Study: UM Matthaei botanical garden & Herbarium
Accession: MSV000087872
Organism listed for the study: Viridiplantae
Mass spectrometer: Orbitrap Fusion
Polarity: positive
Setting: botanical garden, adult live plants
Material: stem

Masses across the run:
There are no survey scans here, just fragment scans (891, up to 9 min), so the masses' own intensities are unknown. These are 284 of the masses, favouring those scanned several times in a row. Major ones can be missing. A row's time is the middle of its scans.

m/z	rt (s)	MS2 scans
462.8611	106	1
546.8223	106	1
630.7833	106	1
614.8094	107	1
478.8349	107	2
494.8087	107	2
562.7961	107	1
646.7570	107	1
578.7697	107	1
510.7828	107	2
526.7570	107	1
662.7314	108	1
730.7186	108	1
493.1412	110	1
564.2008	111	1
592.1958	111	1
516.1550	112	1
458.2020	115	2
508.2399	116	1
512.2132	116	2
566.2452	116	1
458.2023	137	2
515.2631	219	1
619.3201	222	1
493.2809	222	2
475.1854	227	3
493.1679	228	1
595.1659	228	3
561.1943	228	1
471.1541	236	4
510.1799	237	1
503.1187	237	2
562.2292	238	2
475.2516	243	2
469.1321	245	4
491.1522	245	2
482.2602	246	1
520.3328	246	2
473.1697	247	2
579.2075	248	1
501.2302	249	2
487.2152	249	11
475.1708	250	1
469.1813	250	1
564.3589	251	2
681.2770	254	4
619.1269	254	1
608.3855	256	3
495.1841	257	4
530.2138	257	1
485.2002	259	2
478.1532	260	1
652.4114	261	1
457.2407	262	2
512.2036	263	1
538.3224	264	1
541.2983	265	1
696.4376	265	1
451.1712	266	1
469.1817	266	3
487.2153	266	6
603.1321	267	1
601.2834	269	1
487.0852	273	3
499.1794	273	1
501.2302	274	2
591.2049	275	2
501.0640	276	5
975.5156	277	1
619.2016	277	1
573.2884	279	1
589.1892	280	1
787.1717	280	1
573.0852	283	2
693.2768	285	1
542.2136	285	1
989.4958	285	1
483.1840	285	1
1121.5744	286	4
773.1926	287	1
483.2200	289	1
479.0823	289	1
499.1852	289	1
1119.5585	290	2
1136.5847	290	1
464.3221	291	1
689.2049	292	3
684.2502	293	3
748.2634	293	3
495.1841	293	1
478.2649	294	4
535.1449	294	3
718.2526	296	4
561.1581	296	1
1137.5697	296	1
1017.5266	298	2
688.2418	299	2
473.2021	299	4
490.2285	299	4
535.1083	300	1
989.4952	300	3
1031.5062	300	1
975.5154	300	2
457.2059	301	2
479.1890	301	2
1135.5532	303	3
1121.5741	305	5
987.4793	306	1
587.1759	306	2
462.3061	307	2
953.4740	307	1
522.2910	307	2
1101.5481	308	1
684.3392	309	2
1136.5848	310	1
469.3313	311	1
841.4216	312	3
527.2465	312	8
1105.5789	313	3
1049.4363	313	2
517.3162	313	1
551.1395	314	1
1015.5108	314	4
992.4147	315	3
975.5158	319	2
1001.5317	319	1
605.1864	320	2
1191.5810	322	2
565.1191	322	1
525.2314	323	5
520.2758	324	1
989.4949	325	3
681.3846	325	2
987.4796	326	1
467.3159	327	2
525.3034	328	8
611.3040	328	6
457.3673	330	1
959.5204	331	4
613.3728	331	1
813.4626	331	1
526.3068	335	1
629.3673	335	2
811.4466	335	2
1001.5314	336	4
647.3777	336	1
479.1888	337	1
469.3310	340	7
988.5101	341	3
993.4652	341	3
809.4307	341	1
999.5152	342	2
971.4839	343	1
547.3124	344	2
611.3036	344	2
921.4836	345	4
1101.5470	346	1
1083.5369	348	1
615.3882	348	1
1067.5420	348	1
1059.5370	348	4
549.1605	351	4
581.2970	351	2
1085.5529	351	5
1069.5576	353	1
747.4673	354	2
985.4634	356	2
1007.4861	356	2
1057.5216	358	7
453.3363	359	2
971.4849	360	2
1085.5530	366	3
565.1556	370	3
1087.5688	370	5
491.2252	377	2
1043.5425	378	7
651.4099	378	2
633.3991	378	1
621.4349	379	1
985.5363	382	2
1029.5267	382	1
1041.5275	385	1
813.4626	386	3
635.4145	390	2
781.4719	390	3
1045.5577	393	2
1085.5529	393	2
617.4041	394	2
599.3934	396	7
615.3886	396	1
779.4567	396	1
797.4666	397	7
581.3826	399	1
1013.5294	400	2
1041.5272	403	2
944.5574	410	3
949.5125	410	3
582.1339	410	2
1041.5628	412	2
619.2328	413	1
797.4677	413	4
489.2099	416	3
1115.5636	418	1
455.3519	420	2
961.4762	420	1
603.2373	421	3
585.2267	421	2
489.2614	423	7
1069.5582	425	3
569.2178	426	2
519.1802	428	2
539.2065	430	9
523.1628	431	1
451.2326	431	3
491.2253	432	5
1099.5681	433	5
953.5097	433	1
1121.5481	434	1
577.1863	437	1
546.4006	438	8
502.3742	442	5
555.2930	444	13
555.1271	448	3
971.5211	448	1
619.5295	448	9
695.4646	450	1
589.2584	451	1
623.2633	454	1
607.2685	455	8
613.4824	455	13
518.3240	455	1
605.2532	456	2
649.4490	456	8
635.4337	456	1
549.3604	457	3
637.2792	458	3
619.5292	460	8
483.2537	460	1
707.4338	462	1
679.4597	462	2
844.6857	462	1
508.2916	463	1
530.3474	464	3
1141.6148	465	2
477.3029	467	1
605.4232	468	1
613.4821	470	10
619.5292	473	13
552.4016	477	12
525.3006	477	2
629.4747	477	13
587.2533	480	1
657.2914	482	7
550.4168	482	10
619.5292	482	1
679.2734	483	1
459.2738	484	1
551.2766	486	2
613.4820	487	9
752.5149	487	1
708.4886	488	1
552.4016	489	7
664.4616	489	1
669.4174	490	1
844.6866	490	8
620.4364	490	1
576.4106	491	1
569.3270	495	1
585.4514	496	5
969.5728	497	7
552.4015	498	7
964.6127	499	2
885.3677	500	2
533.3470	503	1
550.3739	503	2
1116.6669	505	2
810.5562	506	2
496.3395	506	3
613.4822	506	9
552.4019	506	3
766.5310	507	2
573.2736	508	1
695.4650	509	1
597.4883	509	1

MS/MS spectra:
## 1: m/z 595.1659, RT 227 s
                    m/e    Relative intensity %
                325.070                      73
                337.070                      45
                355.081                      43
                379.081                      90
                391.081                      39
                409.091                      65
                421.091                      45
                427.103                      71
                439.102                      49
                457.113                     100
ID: C27H30O15, seen as [M+H]+. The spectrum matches Vicenin 2, O=c1cc(-c2ccc(O)cc2)oc2c(C3OC(CO)C(O)C(O)C3O)c(O)c(C3OC(CO)C(O)C(O)C3O)c(O)c12 (MSI level 2). Belongs to Flavonoids.
Assigned peaks:
  457.113 C23H21O10+ loss of C4H10O5
  427.103 C22H19O9+ loss of C5H12O6
  355.081 C19H15O7+
  337.070 C19H13O6+
  325.070 C18H13O6+

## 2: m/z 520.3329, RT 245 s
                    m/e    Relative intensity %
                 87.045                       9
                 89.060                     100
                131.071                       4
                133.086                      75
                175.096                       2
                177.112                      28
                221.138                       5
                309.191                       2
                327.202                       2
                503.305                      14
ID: [M+NH4]+ of undecaethylene glycol (C22H46O12); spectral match. OCCOCCOCCOCCOCCOCCOCCOCCOCCOCCOCCO. Class: Organic oxygen compounds / Organooxygen compounds.
Assigned peaks:
  503.305 C22H47O12+ loss of NH3
  221.138 C10H21O5+ (piece *CCOCCOCCOCCOCCO)
  177.112 C8H17O4+ (piece *CCOCCOCCOCCO)
  175.096 C8H15O4+
  133.086 C6H13O3+ (piece *CCOCCOCCO)
  131.071 C6H11O3+
  89.060 C4H9O2+ (piece *CCOCCO)
  87.045 C4H7O2+

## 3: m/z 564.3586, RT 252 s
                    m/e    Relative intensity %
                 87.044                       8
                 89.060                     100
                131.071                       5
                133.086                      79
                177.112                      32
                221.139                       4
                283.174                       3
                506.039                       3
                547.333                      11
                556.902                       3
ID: Level 2: dodecaethylene glycol | C24H50O13 | [M+NH4]+ | OCCOCCOCCOCCOCCOCCOCCOCCOCCOCCOCCOCCO.
Assigned peaks:
  547.333 C24H51O13+ loss of NH3
  221.139 C10H21O5+ (piece *CCOCCOCCOCCOCCO)
  177.112 C8H17O4+ (piece *CCOCCOCCOCCO)
  133.086 C6H13O3+ (piece *CCOCCOCCO)
  131.071 C6H11O3+
  89.060 C4H9O2+ (piece *CCOCCO)
  87.044 C4H7O2+

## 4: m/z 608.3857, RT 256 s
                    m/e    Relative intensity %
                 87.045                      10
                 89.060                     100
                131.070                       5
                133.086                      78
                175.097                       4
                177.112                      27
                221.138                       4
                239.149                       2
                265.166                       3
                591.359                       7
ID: Level 3: C26H54O14 | [M+NH4]+ | HO-PEG13-OH or isomer | OCCOCCOCCOCCOCCOCCOCCOCCOCCOCCOCCOCCOCCO.
Assigned peaks:
  265.166 C12H25O6+
  221.138 C10H21O5+
  177.112 C8H17O4+
  133.086 C6H13O3+
  89.060 C4H9O2+
  87.045 C4H7O2+

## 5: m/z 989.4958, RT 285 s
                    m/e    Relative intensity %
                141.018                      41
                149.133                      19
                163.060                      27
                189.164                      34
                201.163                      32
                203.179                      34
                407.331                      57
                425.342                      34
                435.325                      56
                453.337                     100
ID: Tentatively CC1(C)CCC2(C(=O)OC3OC(CO)C(O)C(O)C3O)CCC3(C)C(=CCC4C5(C)CC(O)C(OC6OC(CO)C(O)C(OC7OC(C(=O)O)C(O)C(O)C7O)C6O)C(C)(CO)C5CCC43C)C2C1 or a related isomer (C48H76O21, [M+H]+). Confidence 0.52.
Assigned peaks:
  453.337 C30H45O3+
  435.325 C30H43O2+
  425.342 C29H45O2+
  407.331 C29H43O+
  203.179 C15H23+
  201.163 C15H21+
  189.164 C14H21+
  163.060 C6H11O5+
  149.133 C11H17+
  141.018 C6H5O4+

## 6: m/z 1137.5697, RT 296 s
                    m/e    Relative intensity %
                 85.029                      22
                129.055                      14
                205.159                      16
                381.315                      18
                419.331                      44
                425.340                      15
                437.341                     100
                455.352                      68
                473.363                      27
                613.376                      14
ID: Tentatively CC1OC(OC2C(O)C(CO)OC(OC3C(C(=O)O)OC(OC4CCC5(C)C(CCC6(C)C5CC=C5C7CC(C)(C)C(O)C(O)C7(CO)C(O)CC56C)C4(C)C)C(OC4OC(CO)C(O)C(O)C4O)C3O)C2O)C(O)C(O)C1O or a related isomer (C54H88O25, [M+H]+). Confidence 0.51.
Assigned peaks:
  473.363 C30H49O4+
  455.352 C30H47O3+
  437.341 C30H45O2+
  425.340 C29H45O2+
  419.331 C30H43O+
  381.315 C27H41O+
  205.159 C14H21O+
  129.055 C6H9O3+
  85.029 C4H5O2+

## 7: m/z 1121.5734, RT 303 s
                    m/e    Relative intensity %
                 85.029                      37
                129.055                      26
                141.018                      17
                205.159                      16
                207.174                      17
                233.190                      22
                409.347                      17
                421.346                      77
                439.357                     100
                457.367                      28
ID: Tentatively CC1OC(OC2C(OC3C(OC4CCC5(C)C(CCC6(C)C5CC=C5C7CC(C)(C)C(O)C(OC8OC(CO)C(O)C(O)C8O)C7(C)CCC56C)C4(C)CO)OC(C(=O)O)C(O)C3O)OC(CO)C(O)C2O)C(O)C(O)C1O or a related isomer (C54H88O24, [M+H]+). Confidence 0.52. Class: Prenol lipids.
Assigned peaks:
  457.367 C30H49O3+
  439.357 C30H47O2+
  421.346 C30H45O+
  409.347 C29H45O+
  233.190 C16H25O+
  207.174 C14H23O+
  205.159 C14H21O+
  141.018 C6H5O4+
  129.055 C6H9O3+
  85.029 C4H5O2+

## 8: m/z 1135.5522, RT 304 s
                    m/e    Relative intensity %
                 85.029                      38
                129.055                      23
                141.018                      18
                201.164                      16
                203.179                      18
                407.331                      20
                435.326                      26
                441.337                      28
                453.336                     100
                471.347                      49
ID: Tentatively CC1OC(OC2C(O)C(CO)OC(OC3C(O)C(OC4C(O)CC5(C)C(CCC6(C)C5CC=C5C7CC(C)(C)CCC7(C(=O)OC7OC(CO)C(O)C(O)C7O)CCC56C)C4(C)CO)OC(C(=O)O)C3O)C2O)C(O)C(O)C1O or a related isomer (C54H86O25, [M+H]+). Confidence 0.52.
Assigned peaks:
  471.347 C30H47O4+
  453.336 C30H45O3+
  441.337 C29H45O3+
  435.326 C30H43O2+
  407.331 C29H43O+
  203.179 C15H23+
  201.164 C15H21+
  141.018 C6H5O4+
  129.055 C6H9O3+
  85.029 C4H5O2+

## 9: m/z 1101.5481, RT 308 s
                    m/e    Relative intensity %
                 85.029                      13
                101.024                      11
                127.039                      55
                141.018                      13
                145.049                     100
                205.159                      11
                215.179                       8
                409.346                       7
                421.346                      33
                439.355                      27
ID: Tentatively CC1(C)CCC2(C(=O)OC3OC(CO)C(O)C(O)C3O)CCC3(C)C(=CCC4C5(C)CCC(OC6OC(C(=O)O)C(O)C(O)C6OC6OC(CO)C(OC7OC(CO)C(O)C(O)C7O)C(O)C6O)C(C)(C)C5CCC43C)C2C1 or a related isomer (C54H86O24, [M+H-H2O]+). Confidence 0.50.
Assigned peaks:
  421.346 C30H45O+
  409.346 C29H45O+
  215.179 C16H23+
  205.159 C14H21O+
  145.049 C6H9O4+
  141.018 C6H5O4+
  127.039 C6H7O3+
  101.024 C4H5O3+
  85.029 C4H5O2+

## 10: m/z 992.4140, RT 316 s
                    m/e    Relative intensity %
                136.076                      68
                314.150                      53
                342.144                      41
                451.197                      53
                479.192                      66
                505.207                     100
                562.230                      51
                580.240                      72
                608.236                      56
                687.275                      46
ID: [M+H]+, C50H57N9O13, CC(C)C1NC(=O)C2NC(=O)C(Cc3ccc(O)cc3)NC(=O)C3CCCN3C(=O)C3CC(Oc4ccc(cc4)CC(NC1=O)C(=O)NC(C(C)O)C(=O)NC(C(=O)O)Cc1cn2c2ccccc12)C(=O)N3, Legumenin [level 2].
Assigned peaks:
  314.150 C17H20N3O3+
  136.076 C8H10NO+ tyrosine immonium

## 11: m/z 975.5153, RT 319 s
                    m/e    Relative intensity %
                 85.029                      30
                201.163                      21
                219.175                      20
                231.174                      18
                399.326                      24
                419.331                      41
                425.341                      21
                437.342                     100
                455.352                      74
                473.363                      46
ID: Tentatively CC1OC(OC2C(OC3C(OC4CCC5(C)C(CCC6(C)C5CC=C5C7CC(C)(CO)C(O)C(O)C7(C)CCC56C)C4(C)CO)OC(C(=O)O)C(O)C3O)OC(CO)C(O)C2O)C(O)C(O)C1O or a related isomer (C48H78O20, [M+H]+). Confidence 0.51. Class: Prenol lipids.
Assigned peaks:
  473.363 C30H49O4+
  455.352 C30H47O3+
  437.342 C30H45O2+
  425.341 C29H45O2+
  419.331 C30H43O+
  399.326 C27H43O2+
  231.174 C16H23O+
  219.175 C15H23O+
  201.163 C15H21+
  85.029 C4H5O2+

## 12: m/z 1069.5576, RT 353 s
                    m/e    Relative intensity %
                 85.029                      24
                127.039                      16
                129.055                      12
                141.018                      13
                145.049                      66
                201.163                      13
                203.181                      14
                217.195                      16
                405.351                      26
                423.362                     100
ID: Likely Soyasaponin bg, CC1=C(O)C(=O)CC(OC2CC(C)(C)CC3C4=CCC5C6(C)CCC(OC7OC(C(=O)O)C(O)C(O)C7OC7OC(CO)C(O)C(O)C7OC7OC(C)C(O)C(O)C7O)C(C)(CO)C6CCC5(C)C4(C)CCC23C)O1 or a close isomer (C54H84O21, [M+H]+). Confidence 0.81.
Possible structures for C54H84O21 [M+H]+ (probability):
  18% Soyasaponin bg, CC1=C(O)C(=O)CC(OC2CC(C)(C)CC3C4=CCC5C6(C)CCC(OC7OC(C(=O)O)C(O)C(O)C7OC7OC(CO)C(O)C(O)C7OC7OC(C)C(O)C(O)C7O)C(C)(CO)C6CCC5(C)C4(C)CCC23C)O1
  82% none of these
Assigned peaks:
  423.362 C30H47O+
  405.351 C30H45+
  217.195 C16H25+
  203.181 C15H23+
  201.163 C15H21+
  145.049 C6H9O4+
  141.018 C6H5O4+
  129.055 C6H9O3+
  127.039 C6H7O3+
  85.029 C4H5O2+

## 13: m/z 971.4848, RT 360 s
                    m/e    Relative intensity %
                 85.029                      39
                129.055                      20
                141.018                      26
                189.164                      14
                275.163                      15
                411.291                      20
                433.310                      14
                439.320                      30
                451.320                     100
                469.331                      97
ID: Tentatively CC1OC(OC2C(OC3C(OC4CCC5(C)C(CCC6(C)C5CC=C5C7CC(C)(C(=O)O)CC(=O)C7(C)CCC56C)C4(C)CO)OC(C(=O)O)C(O)C3O)OC(CO)C(O)C2O)C(O)C(O)C1O or a related isomer (C48H74O20, [M+H]+). Confidence 0.51.
Assigned peaks:
  469.331 C30H45O4+
  451.320 C30H43O3+
  439.320 C29H43O3+
  433.310 C30H41O2+
  411.291 C27H39O3+
  275.163 C17H23O3+
  189.164 C14H21+
  141.018 C6H5O4+
  129.055 C6H9O3+
  85.029 C4H5O2+

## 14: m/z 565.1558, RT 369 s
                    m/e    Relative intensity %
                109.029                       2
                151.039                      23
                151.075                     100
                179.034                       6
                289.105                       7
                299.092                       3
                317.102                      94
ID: Tentatively COc1ccc(C2COc3cc(OC4OC(COC(=O)CC(=O)O)C(O)C(O)C4O)cc(O)c3C2=O)c(OC)c1 or a related isomer (C26H28O14, [M+H]+). Confidence 0.57. Class: Isoflavonoids.
Assigned peaks:
  317.102 C17H17O6+
  179.034 C9H7O4+
  151.075 C9H11O2+
  151.039 C8H7O3+

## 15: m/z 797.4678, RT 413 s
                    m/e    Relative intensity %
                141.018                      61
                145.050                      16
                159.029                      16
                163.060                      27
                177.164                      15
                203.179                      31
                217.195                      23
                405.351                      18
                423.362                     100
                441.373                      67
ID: Tentatively Soyasaponin III, CC1(C)CC(O)C2(C)CCC3(C)C(=CCC4C5(C)CCC(OC6OC(C(=O)O)C(O)C(O)C6OC6OC(CO)C(O)C(O)C6O)C(C)(CO)C5CCC43C)C2C1 or a related isomer (C42H68O14, [M+H]+). Confidence 0.66. Class: Prenol lipids.
Assigned peaks:
  441.373 C30H49O2+
  423.362 C30H47O+
  405.351 C30H45+
  217.195 C16H25+
  203.179 C15H23+
  177.164 C13H21+
  163.060 C6H11O5+
  159.029 C6H7O5+
  145.050 C6H9O4+
  141.018 C6H5O4+

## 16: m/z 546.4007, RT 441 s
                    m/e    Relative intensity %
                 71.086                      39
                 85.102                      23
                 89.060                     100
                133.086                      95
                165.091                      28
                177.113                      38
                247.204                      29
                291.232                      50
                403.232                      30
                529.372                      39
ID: [M+NH4]+ of C29H52O8; best candidate, uncertain: CCCCCCCCCc1ccc(OCCOCCOCCOCCOCCOCCOCCO)cc1. Confidence 0.55.
Possible structures for C29H52O8 [M+NH4]+ (probability):
  55% CCCCCCCCCc1ccc(OCCOCCOCCOCCOCCOCCOCCO)cc1
  9% CCCCCCC(C)(C)c1ccc(OCCOCCOCCOCCOCCOCCOCCO)cc1
  4% CCC(C)CCC(CC)c1ccc(OCCOCCOCCOCCOCCOCCOCCO)cc1
  32% none of these
Assigned peaks:
  529.372 C29H53O8+ loss of NH3
  403.232 C20H35O8+ loss of C9H21N
  291.232 C19H31O2+
  165.091 C10H13O2+
  85.102 C6H13+
  71.086 C5H11+

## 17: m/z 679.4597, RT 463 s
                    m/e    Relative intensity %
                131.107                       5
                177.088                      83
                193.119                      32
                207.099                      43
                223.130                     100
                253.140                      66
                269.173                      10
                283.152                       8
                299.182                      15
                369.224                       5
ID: [M+Na]+ of C33H68O12, probably PPG (11), CC(O)COC(C)COC(C)COC(C)COC(C)COC(C)COC(C)COC(C)COC(C)COC(C)COC(C)CO. This ion alone may not settle the call. Confidence 0.74.
Assigned peaks:
  299.182 C14H28NaO5+
  269.173 C13H26NaO4+
  131.107 C7H15O2+

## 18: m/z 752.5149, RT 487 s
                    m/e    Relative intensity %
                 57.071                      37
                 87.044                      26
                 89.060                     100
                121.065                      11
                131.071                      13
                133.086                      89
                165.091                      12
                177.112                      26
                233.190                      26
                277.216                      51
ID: [M+NH4]+ of C38H70O13, probably CC(C)(C)CC(C)(C)c1ccc(OCCOCCOCCOCCOCCOCCOCCOCCOCCOCCOCCOCCO)cc1. Confidence 0.73. Class: Benzene and substituted derivatives.
Possible structures for C38H70O13 [M+NH4]+ (probability):
  73% CC(C)(C)CC(C)(C)c1ccc(OCCOCCOCCOCCOCCOCCOCCOCCOCCOCCOCCOCCO)cc1
  4% CCCCCCCCc1ccc(OCCOCCOCCOCCOCCOCCOCCOCCOCCOCCOCCOCCO)cc1
  23% none of these
Assigned peaks:
  277.216 C18H29O2+ (piece *CCOCCOc1ccc(C(C)(C)CC(C)(C)C)cc1)
  233.190 C16H25O+ (piece *CCOc1ccc(C(C)(C)CC(C)(C)C)cc1)
  177.112 C8H17O4+ (piece *CCOCCOCCOCCO)
  165.091 C10H13O2+
  133.086 C6H13O3+ (piece *CCOCCOCCO)
  131.071 C6H11O3+
  121.065 C8H9O+
  89.060 C4H9O2+ (piece *CCOCCO)
  87.044 C4H7O2+
  57.071 C4H9+ (piece *C(C)(C)C)

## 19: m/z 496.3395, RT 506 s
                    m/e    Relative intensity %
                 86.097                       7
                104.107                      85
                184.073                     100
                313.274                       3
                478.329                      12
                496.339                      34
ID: LPC 16:0, C24H50NO7P, [M+H]+; lysophosphatidylcholine by its class-specific fragments.
Assigned peaks:
  496.339 precursor
  478.329 C24H49NO6P+ loss of H2O
  184.073 C5H15NO4P+
  104.107 C5H14NO+
  86.097 C5H12N+

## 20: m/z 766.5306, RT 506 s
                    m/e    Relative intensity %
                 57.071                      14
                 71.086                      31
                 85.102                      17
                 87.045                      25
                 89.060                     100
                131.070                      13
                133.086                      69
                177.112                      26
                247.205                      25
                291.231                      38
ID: Tentatively CCCCCCCCCc1ccc(OCCOCCOCCOCCOCCOCCOCCOCCOCCOCCOCCOCCO)cc1 or a related isomer (C39H72O13, [M+NH4]+). Confidence 0.52.
Possible structures for C39H72O13 [M+NH4]+ (probability):
  33% CCCCCCCCCc1ccc(OCCOCCOCCOCCOCCOCCOCCOCCOCCOCCOCCOCCO)cc1
  4% CCCCCCC(C)(C)c1ccc(OCCOCCOCCOCCOCCOCCOCCOCCOCCOCCOCCOCCO)cc1
  63% none of these
Assigned peaks:
  291.231 C19H31O2+
  247.205 C17H27O+
  177.112 C8H17O4+
  133.086 C6H13O3+
  131.070 C6H11O3+
  89.060 C4H9O2+
  87.045 C4H7O2+
  85.102 C6H13+
  71.086 C5H11+
  57.071 C4H9+

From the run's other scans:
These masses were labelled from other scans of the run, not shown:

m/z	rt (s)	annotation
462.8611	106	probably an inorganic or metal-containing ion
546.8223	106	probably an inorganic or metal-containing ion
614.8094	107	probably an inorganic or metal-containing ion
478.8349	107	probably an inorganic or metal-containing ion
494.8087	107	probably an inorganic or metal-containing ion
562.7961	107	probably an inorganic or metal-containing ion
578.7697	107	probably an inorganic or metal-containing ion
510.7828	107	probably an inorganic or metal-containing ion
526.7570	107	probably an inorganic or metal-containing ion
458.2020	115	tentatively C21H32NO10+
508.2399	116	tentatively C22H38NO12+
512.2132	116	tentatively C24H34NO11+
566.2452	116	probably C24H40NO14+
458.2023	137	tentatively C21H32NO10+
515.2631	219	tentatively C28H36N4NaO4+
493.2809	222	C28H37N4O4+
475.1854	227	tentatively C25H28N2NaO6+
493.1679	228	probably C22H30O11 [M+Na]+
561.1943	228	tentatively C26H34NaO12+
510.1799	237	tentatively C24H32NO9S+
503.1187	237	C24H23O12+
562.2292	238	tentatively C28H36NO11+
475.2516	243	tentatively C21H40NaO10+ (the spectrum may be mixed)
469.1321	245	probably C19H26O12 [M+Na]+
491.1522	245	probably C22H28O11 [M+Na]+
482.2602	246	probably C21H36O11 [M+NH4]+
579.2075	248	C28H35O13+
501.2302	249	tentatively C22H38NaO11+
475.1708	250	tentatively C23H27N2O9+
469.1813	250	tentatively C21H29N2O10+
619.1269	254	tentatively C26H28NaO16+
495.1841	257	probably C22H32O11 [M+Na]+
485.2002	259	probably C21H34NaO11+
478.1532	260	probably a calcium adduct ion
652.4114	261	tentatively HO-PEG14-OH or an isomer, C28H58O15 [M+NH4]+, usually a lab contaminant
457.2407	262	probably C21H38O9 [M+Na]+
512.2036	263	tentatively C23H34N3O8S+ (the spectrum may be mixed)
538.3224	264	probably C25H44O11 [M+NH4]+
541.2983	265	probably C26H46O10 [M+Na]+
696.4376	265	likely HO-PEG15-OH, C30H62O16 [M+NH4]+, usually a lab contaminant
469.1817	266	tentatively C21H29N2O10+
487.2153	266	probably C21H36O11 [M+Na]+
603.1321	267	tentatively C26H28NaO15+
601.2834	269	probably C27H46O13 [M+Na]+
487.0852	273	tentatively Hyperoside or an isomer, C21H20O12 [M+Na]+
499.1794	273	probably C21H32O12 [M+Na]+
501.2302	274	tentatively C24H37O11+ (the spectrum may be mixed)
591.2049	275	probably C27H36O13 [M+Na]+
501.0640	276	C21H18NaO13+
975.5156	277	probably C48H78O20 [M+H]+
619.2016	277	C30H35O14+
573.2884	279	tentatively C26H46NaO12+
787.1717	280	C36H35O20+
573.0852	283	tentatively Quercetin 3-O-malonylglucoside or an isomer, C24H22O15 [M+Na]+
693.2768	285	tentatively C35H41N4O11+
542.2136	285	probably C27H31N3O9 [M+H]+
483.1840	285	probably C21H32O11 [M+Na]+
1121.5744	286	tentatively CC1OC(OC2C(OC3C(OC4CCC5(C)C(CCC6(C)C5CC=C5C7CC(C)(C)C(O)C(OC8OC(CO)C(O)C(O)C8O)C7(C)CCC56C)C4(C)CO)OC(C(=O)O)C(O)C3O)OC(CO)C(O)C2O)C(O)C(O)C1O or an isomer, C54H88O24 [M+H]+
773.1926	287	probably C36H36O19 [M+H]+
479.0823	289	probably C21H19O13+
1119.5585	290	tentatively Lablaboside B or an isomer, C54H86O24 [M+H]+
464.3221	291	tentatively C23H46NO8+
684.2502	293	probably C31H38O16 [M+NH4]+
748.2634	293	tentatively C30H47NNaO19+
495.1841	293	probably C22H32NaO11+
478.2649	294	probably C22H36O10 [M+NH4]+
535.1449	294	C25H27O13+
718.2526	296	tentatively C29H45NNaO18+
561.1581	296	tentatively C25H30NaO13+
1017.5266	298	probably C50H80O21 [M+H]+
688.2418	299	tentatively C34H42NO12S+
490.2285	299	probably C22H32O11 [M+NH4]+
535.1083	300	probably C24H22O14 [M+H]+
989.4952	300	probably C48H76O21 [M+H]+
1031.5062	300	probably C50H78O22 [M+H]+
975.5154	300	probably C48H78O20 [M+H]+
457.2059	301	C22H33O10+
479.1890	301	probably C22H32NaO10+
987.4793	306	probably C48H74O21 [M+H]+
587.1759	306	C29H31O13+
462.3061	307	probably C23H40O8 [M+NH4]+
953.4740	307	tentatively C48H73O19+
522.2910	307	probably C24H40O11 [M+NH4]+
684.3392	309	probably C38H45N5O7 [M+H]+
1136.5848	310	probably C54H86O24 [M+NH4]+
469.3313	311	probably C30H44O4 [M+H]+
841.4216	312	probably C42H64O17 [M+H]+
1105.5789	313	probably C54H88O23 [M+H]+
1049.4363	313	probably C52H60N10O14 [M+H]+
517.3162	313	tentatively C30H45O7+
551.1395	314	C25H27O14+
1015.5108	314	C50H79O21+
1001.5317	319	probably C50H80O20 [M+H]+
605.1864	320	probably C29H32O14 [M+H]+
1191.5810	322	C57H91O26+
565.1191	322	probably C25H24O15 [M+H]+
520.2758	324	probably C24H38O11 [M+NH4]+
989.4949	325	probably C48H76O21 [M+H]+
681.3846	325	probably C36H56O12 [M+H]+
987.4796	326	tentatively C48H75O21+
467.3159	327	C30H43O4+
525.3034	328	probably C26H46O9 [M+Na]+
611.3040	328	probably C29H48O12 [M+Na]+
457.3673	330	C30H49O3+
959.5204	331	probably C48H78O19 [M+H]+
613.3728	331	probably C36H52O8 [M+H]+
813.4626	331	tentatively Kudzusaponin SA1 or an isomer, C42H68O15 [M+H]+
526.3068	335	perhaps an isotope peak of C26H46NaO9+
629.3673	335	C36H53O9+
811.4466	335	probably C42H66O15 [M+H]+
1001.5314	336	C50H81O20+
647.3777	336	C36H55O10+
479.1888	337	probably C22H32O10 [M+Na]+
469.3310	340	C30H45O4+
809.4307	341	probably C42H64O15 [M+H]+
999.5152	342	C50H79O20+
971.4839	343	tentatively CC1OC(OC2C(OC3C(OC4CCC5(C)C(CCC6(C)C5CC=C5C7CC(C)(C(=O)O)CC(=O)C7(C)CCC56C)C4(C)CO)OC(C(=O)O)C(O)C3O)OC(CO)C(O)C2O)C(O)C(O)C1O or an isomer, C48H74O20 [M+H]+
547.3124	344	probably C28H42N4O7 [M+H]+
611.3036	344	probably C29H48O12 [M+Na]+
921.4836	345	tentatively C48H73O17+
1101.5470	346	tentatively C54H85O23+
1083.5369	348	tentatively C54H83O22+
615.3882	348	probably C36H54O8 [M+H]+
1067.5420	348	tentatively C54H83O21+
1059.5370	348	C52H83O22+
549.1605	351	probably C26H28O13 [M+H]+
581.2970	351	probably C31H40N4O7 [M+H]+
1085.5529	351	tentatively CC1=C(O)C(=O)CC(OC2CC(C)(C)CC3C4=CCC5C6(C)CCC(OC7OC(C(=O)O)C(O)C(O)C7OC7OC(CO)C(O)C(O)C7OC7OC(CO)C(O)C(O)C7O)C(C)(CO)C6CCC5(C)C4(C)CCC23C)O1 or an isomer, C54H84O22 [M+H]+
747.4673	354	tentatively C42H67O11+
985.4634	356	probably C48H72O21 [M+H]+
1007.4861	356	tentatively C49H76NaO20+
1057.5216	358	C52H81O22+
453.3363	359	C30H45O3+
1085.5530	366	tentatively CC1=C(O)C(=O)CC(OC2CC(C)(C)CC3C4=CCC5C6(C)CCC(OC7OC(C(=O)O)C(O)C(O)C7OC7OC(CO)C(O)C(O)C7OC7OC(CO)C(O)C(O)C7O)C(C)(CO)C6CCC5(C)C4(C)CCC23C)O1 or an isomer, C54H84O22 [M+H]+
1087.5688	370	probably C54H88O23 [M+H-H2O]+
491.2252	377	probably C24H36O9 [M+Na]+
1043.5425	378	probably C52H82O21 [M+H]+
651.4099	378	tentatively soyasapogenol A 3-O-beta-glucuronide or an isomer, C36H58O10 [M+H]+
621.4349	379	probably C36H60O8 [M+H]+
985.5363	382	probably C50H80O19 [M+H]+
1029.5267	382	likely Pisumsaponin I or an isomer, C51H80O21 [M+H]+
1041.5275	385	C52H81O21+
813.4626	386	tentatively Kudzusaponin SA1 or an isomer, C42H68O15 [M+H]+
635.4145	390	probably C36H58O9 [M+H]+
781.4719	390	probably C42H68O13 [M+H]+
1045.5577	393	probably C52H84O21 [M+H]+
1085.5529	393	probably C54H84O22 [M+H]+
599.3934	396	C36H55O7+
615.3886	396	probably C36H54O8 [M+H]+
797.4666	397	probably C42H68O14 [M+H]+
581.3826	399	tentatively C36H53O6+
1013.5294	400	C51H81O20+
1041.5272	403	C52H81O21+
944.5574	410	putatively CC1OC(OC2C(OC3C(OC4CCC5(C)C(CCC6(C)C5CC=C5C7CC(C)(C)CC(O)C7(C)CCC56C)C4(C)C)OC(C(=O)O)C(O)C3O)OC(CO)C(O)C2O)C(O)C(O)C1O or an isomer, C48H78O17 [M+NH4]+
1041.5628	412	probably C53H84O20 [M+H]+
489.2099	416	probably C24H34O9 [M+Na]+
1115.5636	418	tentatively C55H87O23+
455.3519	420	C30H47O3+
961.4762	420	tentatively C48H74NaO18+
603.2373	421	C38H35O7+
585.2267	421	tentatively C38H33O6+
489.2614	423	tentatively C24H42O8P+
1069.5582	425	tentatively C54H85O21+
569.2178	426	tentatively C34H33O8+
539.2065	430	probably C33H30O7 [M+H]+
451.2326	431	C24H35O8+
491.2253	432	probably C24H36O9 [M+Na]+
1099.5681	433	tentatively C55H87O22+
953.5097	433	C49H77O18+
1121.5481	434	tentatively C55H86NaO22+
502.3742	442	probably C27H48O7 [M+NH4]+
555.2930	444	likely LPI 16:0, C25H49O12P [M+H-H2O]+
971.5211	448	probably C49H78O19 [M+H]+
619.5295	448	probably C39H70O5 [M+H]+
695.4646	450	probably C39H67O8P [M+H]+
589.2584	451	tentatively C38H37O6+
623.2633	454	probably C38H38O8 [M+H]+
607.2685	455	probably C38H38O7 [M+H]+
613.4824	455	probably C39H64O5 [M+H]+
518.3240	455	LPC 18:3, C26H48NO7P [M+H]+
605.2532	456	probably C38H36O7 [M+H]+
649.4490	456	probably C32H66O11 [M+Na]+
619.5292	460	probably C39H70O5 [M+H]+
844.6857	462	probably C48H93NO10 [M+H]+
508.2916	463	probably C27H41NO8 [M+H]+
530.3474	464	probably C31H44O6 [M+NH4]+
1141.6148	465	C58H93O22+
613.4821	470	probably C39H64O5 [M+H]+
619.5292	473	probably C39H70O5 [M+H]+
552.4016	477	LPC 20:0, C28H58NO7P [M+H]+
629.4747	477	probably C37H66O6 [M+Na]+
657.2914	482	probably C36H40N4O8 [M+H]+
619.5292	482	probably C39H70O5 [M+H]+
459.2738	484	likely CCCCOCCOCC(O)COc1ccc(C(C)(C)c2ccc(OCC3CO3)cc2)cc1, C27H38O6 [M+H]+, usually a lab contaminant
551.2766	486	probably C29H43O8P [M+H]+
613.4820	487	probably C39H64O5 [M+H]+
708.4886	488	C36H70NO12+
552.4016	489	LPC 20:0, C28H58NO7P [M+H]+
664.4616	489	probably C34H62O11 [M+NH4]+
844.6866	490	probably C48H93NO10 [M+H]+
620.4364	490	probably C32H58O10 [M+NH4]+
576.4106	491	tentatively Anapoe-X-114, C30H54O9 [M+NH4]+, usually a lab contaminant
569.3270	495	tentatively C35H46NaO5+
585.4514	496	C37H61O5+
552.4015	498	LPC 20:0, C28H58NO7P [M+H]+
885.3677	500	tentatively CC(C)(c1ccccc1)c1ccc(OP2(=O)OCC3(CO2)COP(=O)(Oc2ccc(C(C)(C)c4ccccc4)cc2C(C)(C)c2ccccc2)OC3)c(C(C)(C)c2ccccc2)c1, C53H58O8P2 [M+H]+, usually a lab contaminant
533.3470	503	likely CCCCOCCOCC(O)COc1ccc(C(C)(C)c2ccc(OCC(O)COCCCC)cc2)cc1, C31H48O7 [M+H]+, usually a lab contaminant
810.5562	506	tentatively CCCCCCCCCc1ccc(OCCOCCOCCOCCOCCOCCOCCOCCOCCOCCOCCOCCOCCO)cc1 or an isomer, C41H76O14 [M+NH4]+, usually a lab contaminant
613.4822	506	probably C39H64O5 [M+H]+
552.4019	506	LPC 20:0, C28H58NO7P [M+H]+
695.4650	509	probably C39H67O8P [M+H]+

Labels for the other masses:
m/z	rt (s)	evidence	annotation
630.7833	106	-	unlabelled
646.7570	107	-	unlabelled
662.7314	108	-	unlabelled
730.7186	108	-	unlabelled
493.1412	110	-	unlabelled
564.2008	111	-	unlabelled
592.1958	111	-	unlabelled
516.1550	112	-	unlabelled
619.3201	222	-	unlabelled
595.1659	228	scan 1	putatively Vicenin 2, C27H30O15 [M+H]+
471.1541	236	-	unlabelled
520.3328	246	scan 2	putatively undecaethylene glycol, C22H46O12 [M+NH4]+, usually a lab contaminant
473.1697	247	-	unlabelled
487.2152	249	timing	probably [M+Na]+ of the molecule that gives 482.2602 (C21H36O11)
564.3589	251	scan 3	putatively dodecaethylene glycol, C24H50O13 [M+NH4]+, usually a lab contaminant
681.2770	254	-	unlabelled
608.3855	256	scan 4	tentatively HO-PEG13-OH or an isomer, C26H54O14 [M+NH4]+, usually a lab contaminant
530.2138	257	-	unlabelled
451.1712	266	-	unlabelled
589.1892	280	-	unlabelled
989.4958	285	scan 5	tentatively CC1(C)CCC2(C(=O)OC3OC(CO)C(O)C(O)C3O)CCC3(C)C(=CCC4C5(C)CC(O)C(OC6OC(CO)C(O)C(OC7OC(C(=O)O)C(O)C(O)C7O)C6O)C(C)(CO)C5CCC43C)C2C1 or an isomer, C48H76O21 [M+H]+
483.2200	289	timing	probably [M+Na]+ of the molecule that gives 478.2649 (C22H36O10)
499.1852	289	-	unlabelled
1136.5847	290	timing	probably [M+NH4]+ of the molecule that gives 1119.5585 (tentatively Lablaboside B or an isomer)
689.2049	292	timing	probably [M+Na]+ of the molecule that gives 684.2502 (C31H38O16)
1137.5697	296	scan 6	tentatively CC1OC(OC2C(O)C(CO)OC(OC3C(C(=O)O)OC(OC4CCC5(C)C(CCC6(C)C5CC=C5C7CC(C)(C)C(O)C(O)C7(CO)C(O)CC56C)C4(C)C)C(OC4OC(CO)C(O)C(O)C4O)C3O)C2O)C(O)C(O)C1O or an isomer, C54H88O25 [M+H]+
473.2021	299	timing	probably [M+H]+ of the molecule that gives 490.2285 (C22H32O11)
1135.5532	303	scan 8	tentatively CC1OC(OC2C(O)C(CO)OC(OC3C(O)C(OC4C(O)CC5(C)C(CCC6(C)C5CC=C5C7CC(C)(C)CCC7(C(=O)OC7OC(CO)C(O)C(O)C7O)CCC56C)C4(C)CO)OC(C(=O)O)C3O)C2O)C(O)C(O)C1O or an isomer, C54H86O25 [M+H]+
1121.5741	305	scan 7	tentatively CC1OC(OC2C(OC3C(OC4CCC5(C)C(CCC6(C)C5CC=C5C7CC(C)(C)C(O)C(OC8OC(CO)C(O)C(O)C8O)C7(C)CCC56C)C4(C)CO)OC(C(=O)O)C(O)C3O)OC(CO)C(O)C2O)C(O)C(O)C1O or an isomer, C54H88O24 [M+H]+
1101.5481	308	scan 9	tentatively CC1(C)CCC2(C(=O)OC3OC(CO)C(O)C(O)C3O)CCC3(C)C(=CCC4C5(C)CCC(OC6OC(C(=O)O)C(O)C(O)C6OC6OC(CO)C(OC7OC(CO)C(O)C(O)C7O)C(O)C6O)C(C)(C)C5CCC43C)C2C1 or an isomer, C54H86O24 [M+H-H2O]+
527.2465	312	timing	probably [M+Na]+ of the molecule that gives 522.2910 (C24H40O11)
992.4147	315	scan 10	putatively Legumenin, C50H57N9O13 [M+H]+
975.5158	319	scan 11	tentatively CC1OC(OC2C(OC3C(OC4CCC5(C)C(CCC6(C)C5CC=C5C7CC(C)(CO)C(O)C(O)C7(C)CCC56C)C4(C)CO)OC(C(=O)O)C(O)C3O)OC(CO)C(O)C2O)C(O)C(O)C1O or an isomer, C48H78O20 [M+H]+
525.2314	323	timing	probably [M+Na]+ of the molecule that gives 520.2758 (C24H38O11)
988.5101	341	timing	probably [M+NH4]+ of the molecule that gives 971.4839 (C48H74O20)
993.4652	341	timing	probably [M+Na]+ of the molecule that gives 971.4839 (C48H74O20)
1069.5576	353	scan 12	likely Soyasaponin bg or an isomer, C54H84O21 [M+H]+
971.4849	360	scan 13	tentatively CC1OC(OC2C(OC3C(OC4CCC5(C)C(CCC6(C)C5CC=C5C7CC(C)(C(=O)O)CC(=O)C7(C)CCC56C)C4(C)CO)OC(C(=O)O)C(O)C3O)OC(CO)C(O)C2O)C(O)C(O)C1O or an isomer, C48H74O20 [M+H]+
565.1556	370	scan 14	tentatively COc1ccc(C2COc3cc(OC4OC(COC(=O)CC(=O)O)C(O)C(O)C4O)cc(O)c3C2=O)c(OC)c1 or an isomer, C26H28O14 [M+H]+
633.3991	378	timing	probably [M+H-H2O]+ of the molecule that gives 651.4099 (tentatively soyasapogenol A 3-O-beta-glucuronide or an isomer)
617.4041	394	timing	probably [M+H-H2O]+ of the molecule that gives 635.4145 (C36H58O9)
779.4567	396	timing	probably [M+H-H2O]+ of the molecule that gives 797.4666 (C42H68O14)
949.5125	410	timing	probably [M+Na]+ of the molecule that gives 944.5574 (C48H78O17)
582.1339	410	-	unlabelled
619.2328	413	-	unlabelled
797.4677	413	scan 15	tentatively Soyasaponin III or an isomer, C42H68O14 [M+H]+
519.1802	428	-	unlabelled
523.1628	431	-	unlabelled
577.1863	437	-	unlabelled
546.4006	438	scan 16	tentatively CCCCCCCCCc1ccc(OCCOCCOCCOCCOCCOCCOCCO)cc1, C29H52O8 [M+NH4]+, usually a lab contaminant
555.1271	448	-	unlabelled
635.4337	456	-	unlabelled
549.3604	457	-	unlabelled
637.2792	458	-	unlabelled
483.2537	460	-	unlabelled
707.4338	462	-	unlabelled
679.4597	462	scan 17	likely PPG (11), C33H68O12 [M+Na]+, usually a lab contaminant
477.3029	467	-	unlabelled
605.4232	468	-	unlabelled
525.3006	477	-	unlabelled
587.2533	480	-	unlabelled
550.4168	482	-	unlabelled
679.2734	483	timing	probably [M+Na]+ of the molecule that gives 657.2914 (C36H40N4O8)
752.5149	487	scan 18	likely CC(C)(C)CC(C)(C)c1ccc(OCCOCCOCCOCCOCCOCCOCCOCCOCCOCCOCCOCCO)cc1, C38H70O13 [M+NH4]+, usually a lab contaminant
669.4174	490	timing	probably [M+Na]+ of the molecule that gives 664.4616 (C34H62O11)
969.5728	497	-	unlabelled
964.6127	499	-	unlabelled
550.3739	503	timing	probably [M+NH4]+ of the molecule that gives 533.3470 (C31H48O7), usually a lab contaminant
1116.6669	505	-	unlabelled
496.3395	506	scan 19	LPC 16:0, C24H50NO7P [M+H]+
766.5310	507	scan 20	tentatively CCCCCCCCCc1ccc(OCCOCCOCCOCCOCCOCCOCCOCCOCCOCCOCCOCCO)cc1 or an isomer, C39H72O13 [M+NH4]+, usually a lab contaminant
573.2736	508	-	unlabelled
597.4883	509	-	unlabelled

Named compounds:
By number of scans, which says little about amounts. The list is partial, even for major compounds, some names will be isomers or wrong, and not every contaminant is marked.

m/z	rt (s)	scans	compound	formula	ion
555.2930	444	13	likely LPI 16:0	C25H49O12P	[M+H-H2O]+
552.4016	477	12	LPC 20:0	C28H58NO7P	[M+H]+
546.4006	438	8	tentatively CCCCCCCCCc1ccc(OCCOCCOCCOCCOCCOCCOCCO)cc1, usually a lab contaminant	C29H52O8	[M+NH4]+
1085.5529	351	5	tentatively CC1=C(O)C(=O)CC(OC2CC(C)(C)CC3C4=CCC5C6(C)CCC(OC7OC(C(=O)O)C(O)C(O)C7OC7OC(CO)C(O)C(O)C7OC7OC(CO)C(O)C(O)C7O)C(C)(CO)C6CCC5(C)C4(C)CCC23C)O1 or an isomer	C54H84O22	[M+H]+
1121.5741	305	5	tentatively CC1OC(OC2C(OC3C(OC4CCC5(C)C(CCC6(C)C5CC=C5C7CC(C)(C)C(O)C(OC8OC(CO)C(O)C(O)C8O)C7(C)CCC56C)C4(C)CO)OC(C(=O)O)C(O)C3O)OC(CO)C(O)C2O)C(O)C(O)C1O or an isomer	C54H88O24	[M+H]+
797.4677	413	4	tentatively Soyasaponin III or an isomer	C42H68O14	[M+H]+
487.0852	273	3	tentatively Hyperoside or an isomer	C21H20O12	[M+Na]+
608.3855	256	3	tentatively HO-PEG13-OH or an isomer, usually a lab contaminant	C26H54O14	[M+NH4]+
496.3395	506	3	LPC 16:0	C24H50NO7P	[M+H]+
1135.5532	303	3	tentatively CC1OC(OC2C(O)C(CO)OC(OC3C(O)C(OC4C(O)CC5(C)C(CCC6(C)C5CC=C5C7CC(C)(C)CCC7(C(=O)OC7OC(CO)C(O)C(O)C7O)CCC56C)C4(C)CO)OC(C(=O)O)C3O)C2O)C(O)C(O)C1O or an isomer	C54H86O25	[M+H]+
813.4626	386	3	tentatively Kudzusaponin SA1 or an isomer	C42H68O15	[M+H]+
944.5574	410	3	putatively CC1OC(OC2C(OC3C(OC4CCC5(C)C(CCC6(C)C5CC=C5C7CC(C)(C)CC(O)C7(C)CCC56C)C4(C)C)OC(C(=O)O)C(O)C3O)OC(CO)C(O)C2O)C(O)C(O)C1O or an isomer	C48H78O17	[M+NH4]+
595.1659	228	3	putatively Vicenin 2	C27H30O15	[M+H]+
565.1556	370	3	tentatively COc1ccc(C2COc3cc(OC4OC(COC(=O)CC(=O)O)C(O)C(O)C4O)cc(O)c3C2=O)c(OC)c1 or an isomer	C26H28O14	[M+H]+
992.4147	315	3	putatively Legumenin	C50H57N9O13	[M+H]+
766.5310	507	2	tentatively CCCCCCCCCc1ccc(OCCOCCOCCOCCOCCOCCOCCOCCOCCOCCOCCOCCO)cc1 or an isomer, usually a lab contaminant	C39H72O13	[M+NH4]+
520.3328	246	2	putatively undecaethylene glycol, usually a lab contaminant	C22H46O12	[M+NH4]+
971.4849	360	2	tentatively CC1OC(OC2C(OC3C(OC4CCC5(C)C(CCC6(C)C5CC=C5C7CC(C)(C(=O)O)CC(=O)C7(C)CCC56C)C4(C)CO)OC(C(=O)O)C(O)C3O)OC(CO)C(O)C2O)C(O)C(O)C1O or an isomer	C48H74O20	[M+H]+
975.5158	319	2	tentatively CC1OC(OC2C(OC3C(OC4CCC5(C)C(CCC6(C)C5CC=C5C7CC(C)(CO)C(O)C(O)C7(C)CCC56C)C4(C)CO)OC(C(=O)O)C(O)C3O)OC(CO)C(O)C2O)C(O)C(O)C1O or an isomer	C48H78O20	[M+H]+
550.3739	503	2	likely CCCCOCCOCC(O)COc1ccc(C(C)(C)c2ccc(OCC(O)COCCCC)cc2)cc1, usually a lab contaminant	C31H48O7	probably [M+NH4]+
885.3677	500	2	tentatively CC(C)(c1ccccc1)c1ccc(OP2(=O)OCC3(CO2)COP(=O)(Oc2ccc(C(C)(C)c4ccccc4)cc2C(C)(C)c2ccccc2)OC3)c(C(C)(C)c2ccccc2)c1, usually a lab contaminant	C53H58O8P2	[M+H]+
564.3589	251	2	putatively dodecaethylene glycol, usually a lab contaminant	C24H50O13	[M+NH4]+
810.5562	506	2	tentatively CCCCCCCCCc1ccc(OCCOCCOCCOCCOCCOCCOCCOCCOCCOCCOCCOCCOCCO)cc1 or an isomer, usually a lab contaminant	C41H76O14	[M+NH4]+
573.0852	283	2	tentatively Quercetin 3-O-malonylglucoside or an isomer	C24H22O15	[M+Na]+
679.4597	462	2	likely PPG (11), usually a lab contaminant	C33H68O12	[M+Na]+
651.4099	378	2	tentatively soyasapogenol A 3-O-beta-glucuronide or an isomer	C36H58O10	[M+H]+
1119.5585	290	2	tentatively Lablaboside B or an isomer	C54H86O24	[M+H]+
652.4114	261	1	tentatively HO-PEG14-OH or an isomer, usually a lab contaminant	C28H58O15	[M+NH4]+
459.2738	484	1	likely CCCCOCCOCC(O)COc1ccc(C(C)(C)c2ccc(OCC3CO3)cc2)cc1, usually a lab contaminant	C27H38O6	[M+H]+
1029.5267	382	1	likely Pisumsaponin I or an isomer	C51H80O21	[M+H]+
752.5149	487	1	likely CC(C)(C)CC(C)(C)c1ccc(OCCOCCOCCOCCOCCOCCOCCOCCOCCOCCOCCOCCO)cc1, usually a lab contaminant	C38H70O13	[M+NH4]+
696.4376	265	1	likely HO-PEG15-OH, usually a lab contaminant	C30H62O16	[M+NH4]+
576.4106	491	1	tentatively Anapoe-X-114, usually a lab contaminant	C30H54O9	[M+NH4]+
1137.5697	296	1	tentatively CC1OC(OC2C(O)C(CO)OC(OC3C(C(=O)O)OC(OC4CCC5(C)C(CCC6(C)C5CC=C5C7CC(C)(C)C(O)C(O)C7(CO)C(O)CC56C)C4(C)C)C(OC4OC(CO)C(O)C(O)C4O)C3O)C2O)C(O)C(O)C1O or an isomer	C54H88O25	[M+H]+
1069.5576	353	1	likely Soyasaponin bg or an isomer	C54H84O21	[M+H]+
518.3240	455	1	LPC 18:3	C26H48NO7P	[M+H]+
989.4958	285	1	tentatively CC1(C)CCC2(C(=O)OC3OC(CO)C(O)C(O)C3O)CCC3(C)C(=CCC4C5(C)CC(O)C(OC6OC(CO)C(O)C(OC7OC(C(=O)O)C(O)C(O)C7O)C6O)C(C)(CO)C5CCC43C)C2C1 or an isomer	C48H76O21	[M+H]+
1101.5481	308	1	tentatively CC1(C)CCC2(C(=O)OC3OC(CO)C(O)C(O)C3O)CCC3(C)C(=CCC4C5(C)CCC(OC6OC(C(=O)O)C(O)C(O)C6OC6OC(CO)C(OC7OC(CO)C(O)C(O)C7O)C(O)C6O)C(C)(C)C5CCC43C)C2C1 or an isomer	C54H86O24	[M+H-H2O]+